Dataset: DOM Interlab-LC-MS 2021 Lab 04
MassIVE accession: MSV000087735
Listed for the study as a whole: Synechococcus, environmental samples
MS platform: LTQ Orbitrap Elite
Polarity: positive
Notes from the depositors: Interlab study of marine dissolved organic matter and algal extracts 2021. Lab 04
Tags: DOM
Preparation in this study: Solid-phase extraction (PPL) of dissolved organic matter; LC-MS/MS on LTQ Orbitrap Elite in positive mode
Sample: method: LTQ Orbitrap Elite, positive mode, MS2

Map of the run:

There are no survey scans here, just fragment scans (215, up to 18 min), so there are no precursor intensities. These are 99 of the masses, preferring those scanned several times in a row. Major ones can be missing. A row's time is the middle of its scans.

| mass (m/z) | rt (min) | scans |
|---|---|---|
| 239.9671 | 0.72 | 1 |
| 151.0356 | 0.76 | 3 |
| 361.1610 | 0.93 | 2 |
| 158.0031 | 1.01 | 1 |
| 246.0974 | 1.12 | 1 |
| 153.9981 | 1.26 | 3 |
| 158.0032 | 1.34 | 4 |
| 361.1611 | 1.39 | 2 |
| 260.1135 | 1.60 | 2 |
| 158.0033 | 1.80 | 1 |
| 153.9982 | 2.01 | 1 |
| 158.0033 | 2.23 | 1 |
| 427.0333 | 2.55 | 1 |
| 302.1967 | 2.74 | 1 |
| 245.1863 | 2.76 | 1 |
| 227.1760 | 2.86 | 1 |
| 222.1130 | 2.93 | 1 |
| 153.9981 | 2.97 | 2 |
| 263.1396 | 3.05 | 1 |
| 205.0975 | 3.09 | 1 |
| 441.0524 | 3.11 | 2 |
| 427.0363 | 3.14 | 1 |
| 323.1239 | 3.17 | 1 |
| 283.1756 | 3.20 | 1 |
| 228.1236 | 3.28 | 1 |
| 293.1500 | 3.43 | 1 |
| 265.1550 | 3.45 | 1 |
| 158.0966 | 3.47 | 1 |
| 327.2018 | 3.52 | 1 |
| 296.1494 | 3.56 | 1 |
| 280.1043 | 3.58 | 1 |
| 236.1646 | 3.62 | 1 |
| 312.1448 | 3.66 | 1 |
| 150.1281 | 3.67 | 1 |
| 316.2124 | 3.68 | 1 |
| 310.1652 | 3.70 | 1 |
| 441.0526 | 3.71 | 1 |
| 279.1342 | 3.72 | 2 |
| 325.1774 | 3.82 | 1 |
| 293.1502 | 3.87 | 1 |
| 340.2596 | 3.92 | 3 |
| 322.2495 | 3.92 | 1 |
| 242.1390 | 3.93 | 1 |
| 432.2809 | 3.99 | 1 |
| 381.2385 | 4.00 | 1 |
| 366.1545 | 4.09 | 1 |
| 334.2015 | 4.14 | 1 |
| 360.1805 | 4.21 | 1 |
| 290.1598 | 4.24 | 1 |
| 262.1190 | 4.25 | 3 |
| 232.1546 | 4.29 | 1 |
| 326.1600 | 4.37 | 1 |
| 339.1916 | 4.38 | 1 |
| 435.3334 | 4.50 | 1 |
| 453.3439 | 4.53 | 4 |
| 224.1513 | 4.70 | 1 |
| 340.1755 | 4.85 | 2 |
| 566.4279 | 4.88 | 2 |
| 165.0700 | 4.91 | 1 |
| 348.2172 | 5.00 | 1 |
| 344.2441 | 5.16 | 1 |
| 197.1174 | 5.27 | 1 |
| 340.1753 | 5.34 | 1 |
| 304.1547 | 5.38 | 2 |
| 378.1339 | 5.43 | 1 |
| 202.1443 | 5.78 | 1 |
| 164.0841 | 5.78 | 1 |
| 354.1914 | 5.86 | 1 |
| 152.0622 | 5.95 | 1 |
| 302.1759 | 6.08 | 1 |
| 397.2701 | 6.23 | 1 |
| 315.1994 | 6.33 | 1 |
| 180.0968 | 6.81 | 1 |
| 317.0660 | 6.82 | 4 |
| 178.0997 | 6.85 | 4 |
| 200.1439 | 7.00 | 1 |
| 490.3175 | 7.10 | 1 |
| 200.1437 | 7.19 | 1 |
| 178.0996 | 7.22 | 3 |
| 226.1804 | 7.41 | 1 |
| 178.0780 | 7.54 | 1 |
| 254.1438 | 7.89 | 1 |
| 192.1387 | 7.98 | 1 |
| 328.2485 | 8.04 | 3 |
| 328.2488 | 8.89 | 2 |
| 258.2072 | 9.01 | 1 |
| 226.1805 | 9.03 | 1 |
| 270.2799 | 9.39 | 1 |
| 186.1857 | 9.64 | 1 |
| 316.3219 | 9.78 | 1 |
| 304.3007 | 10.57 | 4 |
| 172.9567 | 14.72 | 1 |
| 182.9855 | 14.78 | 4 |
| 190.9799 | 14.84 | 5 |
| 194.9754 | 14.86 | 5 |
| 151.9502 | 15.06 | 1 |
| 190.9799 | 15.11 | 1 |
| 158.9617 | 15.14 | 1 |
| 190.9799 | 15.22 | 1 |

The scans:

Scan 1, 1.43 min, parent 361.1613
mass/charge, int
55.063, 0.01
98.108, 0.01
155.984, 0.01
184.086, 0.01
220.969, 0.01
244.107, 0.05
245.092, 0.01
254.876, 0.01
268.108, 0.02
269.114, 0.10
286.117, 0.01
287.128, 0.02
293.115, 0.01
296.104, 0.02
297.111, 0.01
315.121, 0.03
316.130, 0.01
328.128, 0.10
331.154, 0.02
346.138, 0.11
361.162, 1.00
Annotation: Likely formula C15H24N2O8 ([M+H]+, ion C15H25N2O8+). (p = 0.95). Class: Carboxylic acids and derivatives.
Assigned peaks: 361.162 = C15H25N2O8+ precursor; 346.138 = C14H22N2O8+•; 328.128 = C14H20N2O7+•; 315.121 = C13H19N2O7+ (loss of C2H6O); 293.115 = C14H17N2O5+; 286.117 = C12H18N2O6+•; 269.114 = C12H17N2O5+ (loss of C3H8O3); 245.092 = C13H13N2O3+; 244.107 = C10H16N2O5+•

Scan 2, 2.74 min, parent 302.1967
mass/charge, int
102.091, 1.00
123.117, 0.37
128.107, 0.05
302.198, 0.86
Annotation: Tentatively CC1(C)CC(OC(=O)CCC(=O)O)CC(C)(C)N1CCO (C15H27NO5, [M+H]+). (p = 0.64).
Ranked candidates for C15H27NO5 [M+H]+: CC1(C)CC(OC(=O)CCC(=O)O)CC(C)(C)N1CCO: 0.64; CC1(C)CC(O)CC(C)(C)N1CCOC(=O)CCC(=O)O: 0.05; CCON1C(C)(C)CC(OC(=O)CCC(=O)O)CC1(C)C: 0.04; CC(O)N1C(C)(C)CC(OC(=O)CCC(=O)O)CC1(C)C: 0.03; other: 0.24
Assigned peaks: 302.198 = C15H28NO5+ precursor; 128.107 = C7H14NO+; 123.117 = C9H15+; 102.091 = C5H12NO+

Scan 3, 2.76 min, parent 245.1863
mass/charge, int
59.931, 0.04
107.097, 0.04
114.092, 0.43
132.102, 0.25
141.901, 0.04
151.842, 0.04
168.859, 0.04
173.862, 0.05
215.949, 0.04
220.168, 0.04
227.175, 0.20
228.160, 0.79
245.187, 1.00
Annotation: [M+H]+ of C12H24N2O3, probably N-(6-aminohexanoyl)-6-aminohexanoic acid, NCCCCCC(=O)NCCCCCC(=O)O. (p = 0.72).
Ranked candidates for C12H24N2O3 [M+H]+: N-(6-aminohexanoyl)-6-aminohexanoic acid, NCCCCCC(=O)NCCCCCC(=O)O: 0.72; other: 0.28
Assigned peaks: 245.187 = C12H25N2O3+ precursor; 228.160 = C12H22NO3+ (loss of NH3); 227.175 = C12H23N2O2+ (loss of H2O); 132.102 = C6H14NO2+ (*NCCCCCC(=O)O); 114.092 = C6H12NO+ (*C(=O)CCCCCN)

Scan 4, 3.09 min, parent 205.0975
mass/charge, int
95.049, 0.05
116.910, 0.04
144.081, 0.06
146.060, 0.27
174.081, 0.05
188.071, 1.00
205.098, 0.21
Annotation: [M+H]+ of C11H12N2O2, probably Tryptophan, NC(Cc1c[nH]c2ccccc12)C(=O)O. (p = 0.81).
Ranked candidates for C11H12N2O2 [M+H]+: Tryptophan, NC(Cc1c[nH]c2ccccc12)C(=O)O: 0.81; other: 0.19
Assigned peaks: 205.098 = C11H13N2O2+ precursor; 188.071 = C11H10NO2+ (loss of NH3); 146.060 = C9H8NO+ (loss of C2H5NO); 144.081 = C10H10N+ (loss of CH3NO2); 95.049 = C6H7O+

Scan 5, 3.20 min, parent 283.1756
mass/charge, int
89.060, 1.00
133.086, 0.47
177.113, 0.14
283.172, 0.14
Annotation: [M+H]+ of C12H26O7, probably Hexaethylene glycol, OCCOCCOCCOCCOCCOCCO. (p = 0.82). Class: Organooxygen compounds.
Ranked candidates for C12H26O7 [M+H]+: Hexaethylene glycol, OCCOCCOCCOCCOCCOCCO: 0.82; other: 0.18
Assigned peaks: 177.113 = C8H17O4+ (*CCOCCOCCOCCO); 133.086 = C6H13O3+ (*CCOCCOCCO); 89.060 = C4H9O2+ (*CCOCCO)

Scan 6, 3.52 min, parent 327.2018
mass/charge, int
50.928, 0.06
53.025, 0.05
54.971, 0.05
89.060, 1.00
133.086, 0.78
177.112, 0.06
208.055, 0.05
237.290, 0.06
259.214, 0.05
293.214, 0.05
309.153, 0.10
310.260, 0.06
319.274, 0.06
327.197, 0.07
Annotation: C14H30O8, seen as [M+H]+; assigned to heptaethylene glycol, OCCOCCOCCOCCOCCOCCOCCO. (p = 0.92). Class: Organooxygen compounds. A better scan would help confirm this.
Ranked candidates for C14H30O8 [M+H]+: heptaethylene glycol, OCCOCCOCCOCCOCCOCCOCCO: 0.92; other: 0.08
Assigned peaks: 177.112 = C8H17O4+ (*CCOCCOCCOCCO); 133.086 = C6H13O3+ (*CCOCCOCCO); 89.060 = C4H9O2+ (*CCOCCO)

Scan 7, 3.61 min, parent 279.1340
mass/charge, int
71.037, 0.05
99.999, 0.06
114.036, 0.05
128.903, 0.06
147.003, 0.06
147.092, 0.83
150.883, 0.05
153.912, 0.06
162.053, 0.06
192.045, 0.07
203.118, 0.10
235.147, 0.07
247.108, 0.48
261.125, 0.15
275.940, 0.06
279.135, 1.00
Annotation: Tentatively alpha-ribazole, Cc1cc2ncn(C3OC(CO)C(O)C3O)c2cc1C (C14H18N2O4, [M+H]+). (p = 0.65). Class: Nucleoside and nucleotide analogues.
Ranked candidates for C14H18N2O4 [M+H]+: alpha-ribazole, Cc1cc2ncn(C3OC(CO)C(O)C3O)c2cc1C: 0.65; other: 0.35
Assigned peaks: 279.135 = C14H19N2O4+ precursor; 261.125 = C14H17N2O3+ (loss of H2O); 247.108 = C13H15N2O3+ (loss of CH4O); 203.118 = C12H15N2O+ (loss of C2H4O3); 147.092 = C9H11N2+

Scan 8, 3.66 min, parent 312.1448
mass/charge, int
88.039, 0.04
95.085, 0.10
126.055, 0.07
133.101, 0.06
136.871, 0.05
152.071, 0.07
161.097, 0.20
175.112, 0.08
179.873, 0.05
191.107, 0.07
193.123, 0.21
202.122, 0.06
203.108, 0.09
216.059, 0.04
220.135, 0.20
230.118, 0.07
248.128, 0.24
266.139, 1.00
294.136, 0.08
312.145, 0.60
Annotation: Formula C15H21NO6, ion [M+H]+. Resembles 3-Pyrrolidineacetic acid, 2-carboxy-4-[(1Z,3E,5R)-5-carboxy-1-methyl-1,3-hexadien-1-yl]-, (2S,3S,4S)- (CC(=CC=CC(C)C(=O)O)C1CNC(C(=O)O)C1CC(=O)O) but not peak for peak; possibly an isomer.
Assigned peaks: 312.145 = C15H22NO6+ precursor; 294.136 = C15H20NO5+ (loss of H2O); 266.139 = C14H20NO4+ (loss of CH2O2); 248.128 = C14H18NO3+ (loss of CH2O2 + H2O); 230.118 = C14H16NO2+; 220.135 = C13H18NO2+ (loss of C2H4O4); 203.108 = C13H15O2+; 202.122 = C13H16NO+; 193.123 = C12H17O2+; 191.107 = C12H15O2+; 175.112 = C12H15O+; 161.097 = C11H13O+; 152.071 = C8H10NO2+; 126.055 = C6H8NO2+; 95.085 = C7H11+; 88.039 = C3H6NO2+

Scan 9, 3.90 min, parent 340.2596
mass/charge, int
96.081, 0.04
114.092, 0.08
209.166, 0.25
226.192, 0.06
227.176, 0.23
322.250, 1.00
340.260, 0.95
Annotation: [M+H]+ of C18H33N3O3, probably O=C1CCCCCNC(=O)CCCCCNC(=O)CCCCCN1. (p = 0.74). Class: Lactams.
Ranked candidates for C18H33N3O3 [M+H]+: O=C1CCCCCNC(=O)CCCCCNC(=O)CCCCCN1: 0.74; other: 0.26
Assigned peaks: 340.260 = C18H34N3O3+ precursor; 322.250 = C18H32N3O2+ (loss of H2O); 227.176 = C12H23N2O2+; 226.192 = C12H24N3O+; 209.166 = C12H21N2O+; 114.092 = C6H12NO+; 96.081 = C6H10N+

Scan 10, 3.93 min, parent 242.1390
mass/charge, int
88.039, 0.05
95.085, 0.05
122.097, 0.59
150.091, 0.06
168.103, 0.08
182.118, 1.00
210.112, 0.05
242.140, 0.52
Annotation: Tentatively C=C(C)C1CNC(C(=O)OC)C1CC(=O)OC (C12H19NO4, [M+H]+). (p = 0.62). Class: Carboxylic acids and derivatives.
Ranked candidates for C12H19NO4 [M+H]+: C=C(C)C1CNC(C(=O)OC)C1CC(=O)OC: 0.62; other: 0.38
Assigned peaks: 242.140 = C12H20NO4+ precursor; 182.118 = C10H16NO2+ (loss of C2H4O2); 168.103 = C9H14NO2+ (loss of C3H6O2); 150.091 = C9H12NO+ (loss of C3H8O3); 122.097 = C8H12N+; 95.085 = C7H11+; 88.039 = C3H6NO2+

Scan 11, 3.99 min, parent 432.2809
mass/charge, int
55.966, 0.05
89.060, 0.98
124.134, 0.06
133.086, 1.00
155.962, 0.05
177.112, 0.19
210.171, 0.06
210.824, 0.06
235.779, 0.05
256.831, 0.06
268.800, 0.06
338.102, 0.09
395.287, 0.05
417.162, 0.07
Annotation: [M+NH4]+ of C18H38O10, probably Nonaethylene glycol, OCCOCCOCCOCCOCCOCCOCCOCCOCCO. (p = 0.72). Class: Organooxygen compounds. A better scan would help confirm this.
Ranked candidates for C18H38O10 [M+NH4]+: Nonaethylene glycol, OCCOCCOCCOCCOCCOCCOCCOCCOCCO: 0.72; other: 0.28
Assigned peaks: 177.112 = C8H17O4+ (*CCOCCOCCOCCO); 133.086 = C6H13O3+ (*CCOCCOCCO); 89.060 = C4H9O2+ (*CCOCCO)

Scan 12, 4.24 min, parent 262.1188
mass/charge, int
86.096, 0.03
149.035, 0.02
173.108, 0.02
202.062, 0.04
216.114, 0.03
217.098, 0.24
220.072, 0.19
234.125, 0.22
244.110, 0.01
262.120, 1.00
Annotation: Level 2: Imazapyr | C13H15N3O3 | [M+H]+ | CC(C)C1(C)N=C(c2ncccc2C(=O)O)NC1=O.
Assigned peaks: 262.120 = C13H16N3O3+ precursor; 234.125 = C12H16N3O2+ (loss of CO); 220.072 = C10H10N3O3+ (loss of C3H6); 217.098 = C12H13N2O2+ (loss of CH3NO); 216.114 = C12H14N3O+ (loss of CH2O2); 202.062 = C10H8N3O2+ (loss of C3H8O); 173.108 = C11H13N2+ (loss of C2H3NO3); 86.096 = C5H12N+

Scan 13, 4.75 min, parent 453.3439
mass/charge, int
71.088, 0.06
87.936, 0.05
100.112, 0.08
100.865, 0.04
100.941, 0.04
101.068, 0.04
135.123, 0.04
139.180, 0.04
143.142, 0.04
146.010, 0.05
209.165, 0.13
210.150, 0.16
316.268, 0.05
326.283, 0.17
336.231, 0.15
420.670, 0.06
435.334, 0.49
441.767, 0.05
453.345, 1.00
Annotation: Likely formula C24H44N4O4 ([M+H]+, ion C24H45N4O4+). (p = 0.87). Class: Lactams. A better scan would help confirm this.
Ranked candidates for C24H44N4O4 [M+H]+: O=C1CCCCC(=O)NCCCCCCNC(=O)CCCCC(=O)NCCCCCCN1: 0.40; other: 0.60
Assigned peaks: 453.345 = C24H45N4O4+ precursor; 435.334 = C24H43N4O3+ (loss of H2O); 210.150 = C12H20NO2+; 209.165 = C12H21N2O+; 100.112 = C6H14N+

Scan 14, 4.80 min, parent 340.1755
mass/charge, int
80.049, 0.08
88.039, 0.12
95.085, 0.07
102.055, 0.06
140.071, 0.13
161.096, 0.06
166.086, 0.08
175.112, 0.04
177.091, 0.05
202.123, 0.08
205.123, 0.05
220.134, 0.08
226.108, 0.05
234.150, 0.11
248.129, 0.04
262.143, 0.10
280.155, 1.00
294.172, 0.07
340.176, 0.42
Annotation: Likely formula C17H25NO6 ([M+H]+, ion C17H26NO6+). (p = 0.85). Class: Carboxylic acids and derivatives.
Assigned peaks: 340.176 = C17H26NO6+ precursor; 294.172 = C16H24NO4+ (loss of CH2O2); 280.155 = C15H22NO4+ (loss of C2H4O2); 248.129 = C14H18NO3+ (loss of C3H8O3); 234.150 = C14H20NO2+; 226.108 = C11H16NO4+; 220.134 = C13H18NO2+; 205.123 = C13H17O2+; 202.123 = C13H16NO+; 177.091 = C11H13O2+; 175.112 = C12H15O+; 166.086 = C9H12NO2+; 161.096 = C11H13O+; 140.071 = C7H10NO2+; 102.055 = C4H8NO2+; 95.085 = C7H11+; 88.039 = C3H6NO2+; 80.049 = C5H6N+

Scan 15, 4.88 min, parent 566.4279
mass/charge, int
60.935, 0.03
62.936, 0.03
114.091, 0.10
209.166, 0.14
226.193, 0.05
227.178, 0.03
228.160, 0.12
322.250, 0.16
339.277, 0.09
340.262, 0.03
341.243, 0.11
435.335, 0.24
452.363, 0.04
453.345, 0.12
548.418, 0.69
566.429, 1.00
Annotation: Tentatively O=C1CCCCCNC(=O)CCCCCNC(=O)CCCCCNC(=O)CCCCCNC(=O)CCCCCN1 (C30H55N5O5, [M+H]+). (p = 0.57).
Ranked candidates for C30H55N5O5 [M+H]+: O=C1CCCCCNC(=O)CCCCCNC(=O)CCCCCNC(=O)CCCCCNC(=O)CCCCCN1: 0.57; other: 0.43
Assigned peaks: 566.429 = C30H56N5O5+ precursor; 548.418 = C30H54N5O4+ (loss of H2O); 453.345 = C24H45N4O4+; 452.363 = C29H46N3O+; 435.335 = C24H43N4O3+; 339.277 = C18H35N4O2+; 322.250 = C18H32N3O2+; 228.160 = C12H22NO3+; 226.193 = C12H24N3O+; 209.166 = C12H21N2O+; 114.091 = C6H12NO+

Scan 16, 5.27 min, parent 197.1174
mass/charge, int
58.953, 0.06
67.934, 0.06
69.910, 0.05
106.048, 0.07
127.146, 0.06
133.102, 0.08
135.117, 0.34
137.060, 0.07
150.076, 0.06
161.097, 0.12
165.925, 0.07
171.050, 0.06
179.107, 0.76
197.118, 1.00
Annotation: Tentatively Loliolide, CC1(C)CC(O)CC2(C)OC(=O)C=C12 (C11H16O3, [M+H]+). (p = 0.58).
Ranked candidates for C11H16O3 [M+H]+: Loliolide, CC1(C)CC(O)CC2(C)OC(=O)C=C12: 0.58; 1-hydroxy-8-methyl-4-oxatricyclo[4.3.1.13,8]undecan-5-one, CC12CC3CC(O)(CC(C1)C(=O)O3)C2: 0.05; 4-hydroxy-4,8,8-trimethyl-9-oxabicyclo[4.2.1]non-1-en-3-one, CC1(C)CC2CC(C)(O)C(=O)C=C1O2: 0.03; other: 0.34
Assigned peaks: 197.118 = C11H17O3+ precursor; 179.107 = C11H15O2+ (loss of H2O); 161.097 = C11H13O+ (loss of 2 H2O); 137.060 = C8H9O2+ (loss of C3H8O); 135.117 = C10H15+ (loss of CH2O3); 133.102 = C10H13+ (loss of CH2O2 + H2O)

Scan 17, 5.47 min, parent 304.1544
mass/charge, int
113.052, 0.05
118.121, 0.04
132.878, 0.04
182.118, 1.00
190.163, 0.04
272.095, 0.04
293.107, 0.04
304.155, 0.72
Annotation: Tentatively Cocaine, COC(=O)C1C(OC(=O)c2ccccc2)CC2CCC1N2C (C17H21NO4, [M+H]+). (p = 0.56). Class: Benzene and substituted derivatives.
Ranked candidates for C17H21NO4 [M+H]+: Cocaine, COC(=O)C1C(OC(=O)c2ccccc2)CC2CCC1N2C: 0.56; other: 0.44
Assigned peaks: 304.155 = C17H22NO4+ precursor; 182.118 = C10H16NO2+

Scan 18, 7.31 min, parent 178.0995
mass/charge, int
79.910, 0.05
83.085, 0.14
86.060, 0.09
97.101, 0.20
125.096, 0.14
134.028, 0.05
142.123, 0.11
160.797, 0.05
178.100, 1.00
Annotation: Tentatively 8-chlorooctanamide, NC(=O)CCCCCCCCl (C8H16ClNO, [M+H]+). (p = 0.60).
Ranked candidates for C8H16ClNO [M+H]+: 8-chlorooctanamide, NC(=O)CCCCCCCCl: 0.60; other: 0.40
Assigned peaks: 178.100 = C8H17ClNO+ precursor; 142.123 = C8H16NO+ (loss of HCl); 97.101 = C7H13+ (loss of CH4ClNO); 86.060 = C4H8NO+ (loss of C4H9Cl); 83.085 = C6H11+ (loss of C2H6ClNO)

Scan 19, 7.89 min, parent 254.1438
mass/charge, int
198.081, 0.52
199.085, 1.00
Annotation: C11H19N5S, seen as [M+H]+; assigned to Irgarol, CSc1nc(NC2CC2)nc(NC(C)(C)C)n1. Some main peaks are unassigned, so the spectrum may be mixed.

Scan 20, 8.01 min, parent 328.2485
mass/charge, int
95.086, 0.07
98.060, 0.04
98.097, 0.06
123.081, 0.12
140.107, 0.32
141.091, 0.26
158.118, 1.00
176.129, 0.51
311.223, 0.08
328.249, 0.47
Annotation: [M+H]+ of C18H33NO4; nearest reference CC(C)CC1NC(=O)CCCCCCCC(C)OC(=O)CC1O, or a close isomer.
Assigned peaks: 328.249 = C18H34NO4+ precursor; 176.129 = C8H18NO3+; 158.118 = C8H16NO2+; 140.107 = C8H14NO+; 123.081 = C8H11O+

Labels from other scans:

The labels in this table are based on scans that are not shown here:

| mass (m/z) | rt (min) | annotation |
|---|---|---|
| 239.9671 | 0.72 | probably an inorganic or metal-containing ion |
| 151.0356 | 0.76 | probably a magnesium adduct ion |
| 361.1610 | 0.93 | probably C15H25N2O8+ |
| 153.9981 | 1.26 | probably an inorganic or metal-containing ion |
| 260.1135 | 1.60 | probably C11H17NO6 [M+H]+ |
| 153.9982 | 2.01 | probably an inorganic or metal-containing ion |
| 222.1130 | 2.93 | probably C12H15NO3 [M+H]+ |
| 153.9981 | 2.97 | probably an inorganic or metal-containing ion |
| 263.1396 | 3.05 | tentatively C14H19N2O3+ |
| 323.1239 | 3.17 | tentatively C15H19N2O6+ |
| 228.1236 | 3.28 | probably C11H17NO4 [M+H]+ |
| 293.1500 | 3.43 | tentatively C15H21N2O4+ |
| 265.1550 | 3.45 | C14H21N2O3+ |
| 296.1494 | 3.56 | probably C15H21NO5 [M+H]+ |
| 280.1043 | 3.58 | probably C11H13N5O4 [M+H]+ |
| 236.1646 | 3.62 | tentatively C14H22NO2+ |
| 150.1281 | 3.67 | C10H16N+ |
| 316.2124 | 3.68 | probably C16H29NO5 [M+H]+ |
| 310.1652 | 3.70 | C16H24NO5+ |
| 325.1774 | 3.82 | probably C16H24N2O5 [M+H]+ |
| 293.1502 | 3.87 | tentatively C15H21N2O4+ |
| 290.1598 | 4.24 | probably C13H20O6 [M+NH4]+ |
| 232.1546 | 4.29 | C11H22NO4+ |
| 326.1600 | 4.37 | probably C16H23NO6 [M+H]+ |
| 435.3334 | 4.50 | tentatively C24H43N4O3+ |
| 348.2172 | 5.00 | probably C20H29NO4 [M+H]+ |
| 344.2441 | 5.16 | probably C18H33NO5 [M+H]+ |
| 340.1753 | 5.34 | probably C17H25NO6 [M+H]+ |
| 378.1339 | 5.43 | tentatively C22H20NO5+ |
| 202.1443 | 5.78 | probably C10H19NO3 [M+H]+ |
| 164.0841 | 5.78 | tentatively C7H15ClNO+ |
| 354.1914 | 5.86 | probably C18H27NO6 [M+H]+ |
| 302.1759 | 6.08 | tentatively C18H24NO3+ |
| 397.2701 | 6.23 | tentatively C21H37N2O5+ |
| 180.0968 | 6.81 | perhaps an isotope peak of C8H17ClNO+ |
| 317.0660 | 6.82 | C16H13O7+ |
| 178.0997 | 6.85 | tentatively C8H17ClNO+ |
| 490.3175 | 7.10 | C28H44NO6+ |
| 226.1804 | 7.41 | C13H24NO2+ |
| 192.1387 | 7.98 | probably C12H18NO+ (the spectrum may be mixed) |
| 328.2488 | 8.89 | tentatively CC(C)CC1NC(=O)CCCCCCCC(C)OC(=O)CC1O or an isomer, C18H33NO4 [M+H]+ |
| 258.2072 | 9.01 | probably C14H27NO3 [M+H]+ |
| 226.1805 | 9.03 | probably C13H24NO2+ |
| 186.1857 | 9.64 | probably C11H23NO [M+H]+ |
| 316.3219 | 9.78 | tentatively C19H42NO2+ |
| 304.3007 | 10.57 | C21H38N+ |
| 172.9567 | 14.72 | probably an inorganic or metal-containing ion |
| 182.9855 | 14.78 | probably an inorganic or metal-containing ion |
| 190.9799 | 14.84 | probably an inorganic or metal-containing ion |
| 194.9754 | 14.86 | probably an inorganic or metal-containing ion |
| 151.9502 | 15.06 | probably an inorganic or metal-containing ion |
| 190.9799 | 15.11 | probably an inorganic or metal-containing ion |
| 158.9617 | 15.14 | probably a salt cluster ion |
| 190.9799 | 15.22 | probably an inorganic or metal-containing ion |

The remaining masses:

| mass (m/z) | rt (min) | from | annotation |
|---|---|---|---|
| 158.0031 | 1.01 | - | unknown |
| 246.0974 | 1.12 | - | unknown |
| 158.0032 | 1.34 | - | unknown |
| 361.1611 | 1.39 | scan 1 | probably C15H24N2O8 [M+H]+ |
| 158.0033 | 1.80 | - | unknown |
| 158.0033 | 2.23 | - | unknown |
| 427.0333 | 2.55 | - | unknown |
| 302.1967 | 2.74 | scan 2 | tentatively CC1(C)CC(OC(=O)CCC(=O)O)CC(C)(C)N1CCO, C15H27NO5 [M+H]+, usually a lab contaminant |
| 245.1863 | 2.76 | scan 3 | likely N-(6-aminohexanoyl)-6-aminohexanoic acid, C12H24N2O3 [M+H]+, usually a lab contaminant |
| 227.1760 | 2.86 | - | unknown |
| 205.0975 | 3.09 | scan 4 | likely Tryptophan, C11H12N2O2 [M+H]+ |
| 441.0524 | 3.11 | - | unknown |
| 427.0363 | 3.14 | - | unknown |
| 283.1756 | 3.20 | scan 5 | likely Hexaethylene glycol, C12H26O7 [M+H]+, usually a lab contaminant |
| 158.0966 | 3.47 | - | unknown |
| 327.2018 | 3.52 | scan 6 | likely heptaethylene glycol, C14H30O8 [M+H]+, usually a lab contaminant |
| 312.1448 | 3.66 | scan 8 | tentatively 3-Pyrrolidineacetic acid, 2-carboxy-4-[(1Z,3E,5R)-5-carboxy-1-methyl-1,3-hexadien-1-yl]-, (2S,3S,4S)- or an isomer, C15H21NO6 [M+H]+ |
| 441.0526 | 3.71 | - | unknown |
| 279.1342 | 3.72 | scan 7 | tentatively alpha-ribazole, C14H18N2O4 [M+H]+ |
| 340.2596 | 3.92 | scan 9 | likely O=C1CCCCCNC(=O)CCCCCNC(=O)CCCCCN1, C18H33N3O3 [M+H]+, usually a lab contaminant |
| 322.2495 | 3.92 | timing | probably [M+H-H2O]+ of the molecule that gives 340.2596 (likely O=C1CCCCCNC(=O)CCCCCNC(=O)CCCCCN1), usually a lab contaminant |
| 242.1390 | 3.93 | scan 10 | tentatively C=C(C)C1CNC(C(=O)OC)C1CC(=O)OC, C12H19NO4 [M+H]+ |
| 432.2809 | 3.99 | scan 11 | likely Nonaethylene glycol, C18H38O10 [M+NH4]+, usually a lab contaminant |
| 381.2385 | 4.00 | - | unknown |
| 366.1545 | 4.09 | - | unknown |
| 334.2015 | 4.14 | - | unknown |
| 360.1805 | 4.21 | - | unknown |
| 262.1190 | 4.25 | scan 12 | putatively Imazapyr, C13H15N3O3 [M+H]+ |
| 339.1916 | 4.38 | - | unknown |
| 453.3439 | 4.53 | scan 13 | probably C24H44N4O4 [M+H]+ |
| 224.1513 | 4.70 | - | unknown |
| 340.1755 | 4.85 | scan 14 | probably C17H25NO6 [M+H]+ |
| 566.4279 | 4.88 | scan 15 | tentatively O=C1CCCCCNC(=O)CCCCCNC(=O)CCCCCNC(=O)CCCCCNC(=O)CCCCCN1, C30H55N5O5 [M+H]+, usually a lab contaminant |
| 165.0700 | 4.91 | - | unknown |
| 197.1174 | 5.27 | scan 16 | tentatively Loliolide, C11H16O3 [M+H]+ |
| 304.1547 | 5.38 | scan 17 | tentatively Cocaine, C17H21NO4 [M+H]+ |
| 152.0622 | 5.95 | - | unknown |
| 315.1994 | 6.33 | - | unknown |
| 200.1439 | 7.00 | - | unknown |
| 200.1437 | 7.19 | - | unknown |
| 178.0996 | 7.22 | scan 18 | tentatively 8-chlorooctanamide, C8H16ClNO [M+H]+ |
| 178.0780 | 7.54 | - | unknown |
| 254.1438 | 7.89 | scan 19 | likely Irgarol, C11H19N5S [M+H]+ (the spectrum may be mixed) |
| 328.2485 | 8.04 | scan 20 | tentatively CC(C)CC1NC(=O)CCCCCCCC(C)OC(=O)CC1O or an isomer, C18H33NO4 [M+H]+ |
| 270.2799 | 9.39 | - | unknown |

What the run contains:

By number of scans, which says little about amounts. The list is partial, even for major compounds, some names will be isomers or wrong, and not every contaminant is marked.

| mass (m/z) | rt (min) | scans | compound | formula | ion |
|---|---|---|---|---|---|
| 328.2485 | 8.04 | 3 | tentatively CC(C)CC1NC(=O)CCCCCCCC(C)OC(=O)CC1O or an isomer | C18H33NO4 | [M+H]+ |
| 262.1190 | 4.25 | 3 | putatively Imazapyr | C13H15N3O3 | [M+H]+ |
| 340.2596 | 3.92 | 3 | likely O=C1CCCCCNC(=O)CCCCCNC(=O)CCCCCN1, usually a lab contaminant | C18H33N3O3 | [M+H]+ |
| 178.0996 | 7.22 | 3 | tentatively 8-chlorooctanamide | C8H16ClNO | [M+H]+ |
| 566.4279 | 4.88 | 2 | tentatively O=C1CCCCCNC(=O)CCCCCNC(=O)CCCCCNC(=O)CCCCCNC(=O)CCCCCN1, usually a lab contaminant | C30H55N5O5 | [M+H]+ |
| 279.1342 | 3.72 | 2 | tentatively alpha-ribazole | C14H18N2O4 | [M+H]+ |
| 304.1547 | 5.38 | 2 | tentatively Cocaine | C17H21NO4 | [M+H]+ |
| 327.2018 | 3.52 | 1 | likely heptaethylene glycol, usually a lab contaminant | C14H30O8 | [M+H]+ |
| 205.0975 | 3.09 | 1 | likely Tryptophan | C11H12N2O2 | [M+H]+ |
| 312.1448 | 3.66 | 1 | tentatively 3-Pyrrolidineacetic acid, 2-carboxy-4-[(1Z,3E,5R)-5-carboxy-1-methyl-1,3-hexadien-1-yl]-, (2S,3S,4S)- or an isomer | C15H21NO6 | [M+H]+ |
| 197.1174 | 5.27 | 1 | tentatively Loliolide | C11H16O3 | [M+H]+ |
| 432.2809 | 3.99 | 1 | likely Nonaethylene glycol, usually a lab contaminant | C18H38O10 | [M+NH4]+ |
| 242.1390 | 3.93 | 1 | tentatively C=C(C)C1CNC(C(=O)OC)C1CC(=O)OC | C12H19NO4 | [M+H]+ |
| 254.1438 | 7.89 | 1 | likely Irgarol (the spectrum may be mixed) | C11H19N5S | [M+H]+ |
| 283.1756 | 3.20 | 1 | likely Hexaethylene glycol, usually a lab contaminant | C12H26O7 | [M+H]+ |
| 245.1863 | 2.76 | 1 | likely N-(6-aminohexanoyl)-6-aminohexanoic acid, usually a lab contaminant | C12H24N2O3 | [M+H]+ |
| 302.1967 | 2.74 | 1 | tentatively CC1(C)CC(OC(=O)CCC(=O)O)CC(C)(C)N1CCO, usually a lab contaminant | C15H27NO5 | [M+H]+ |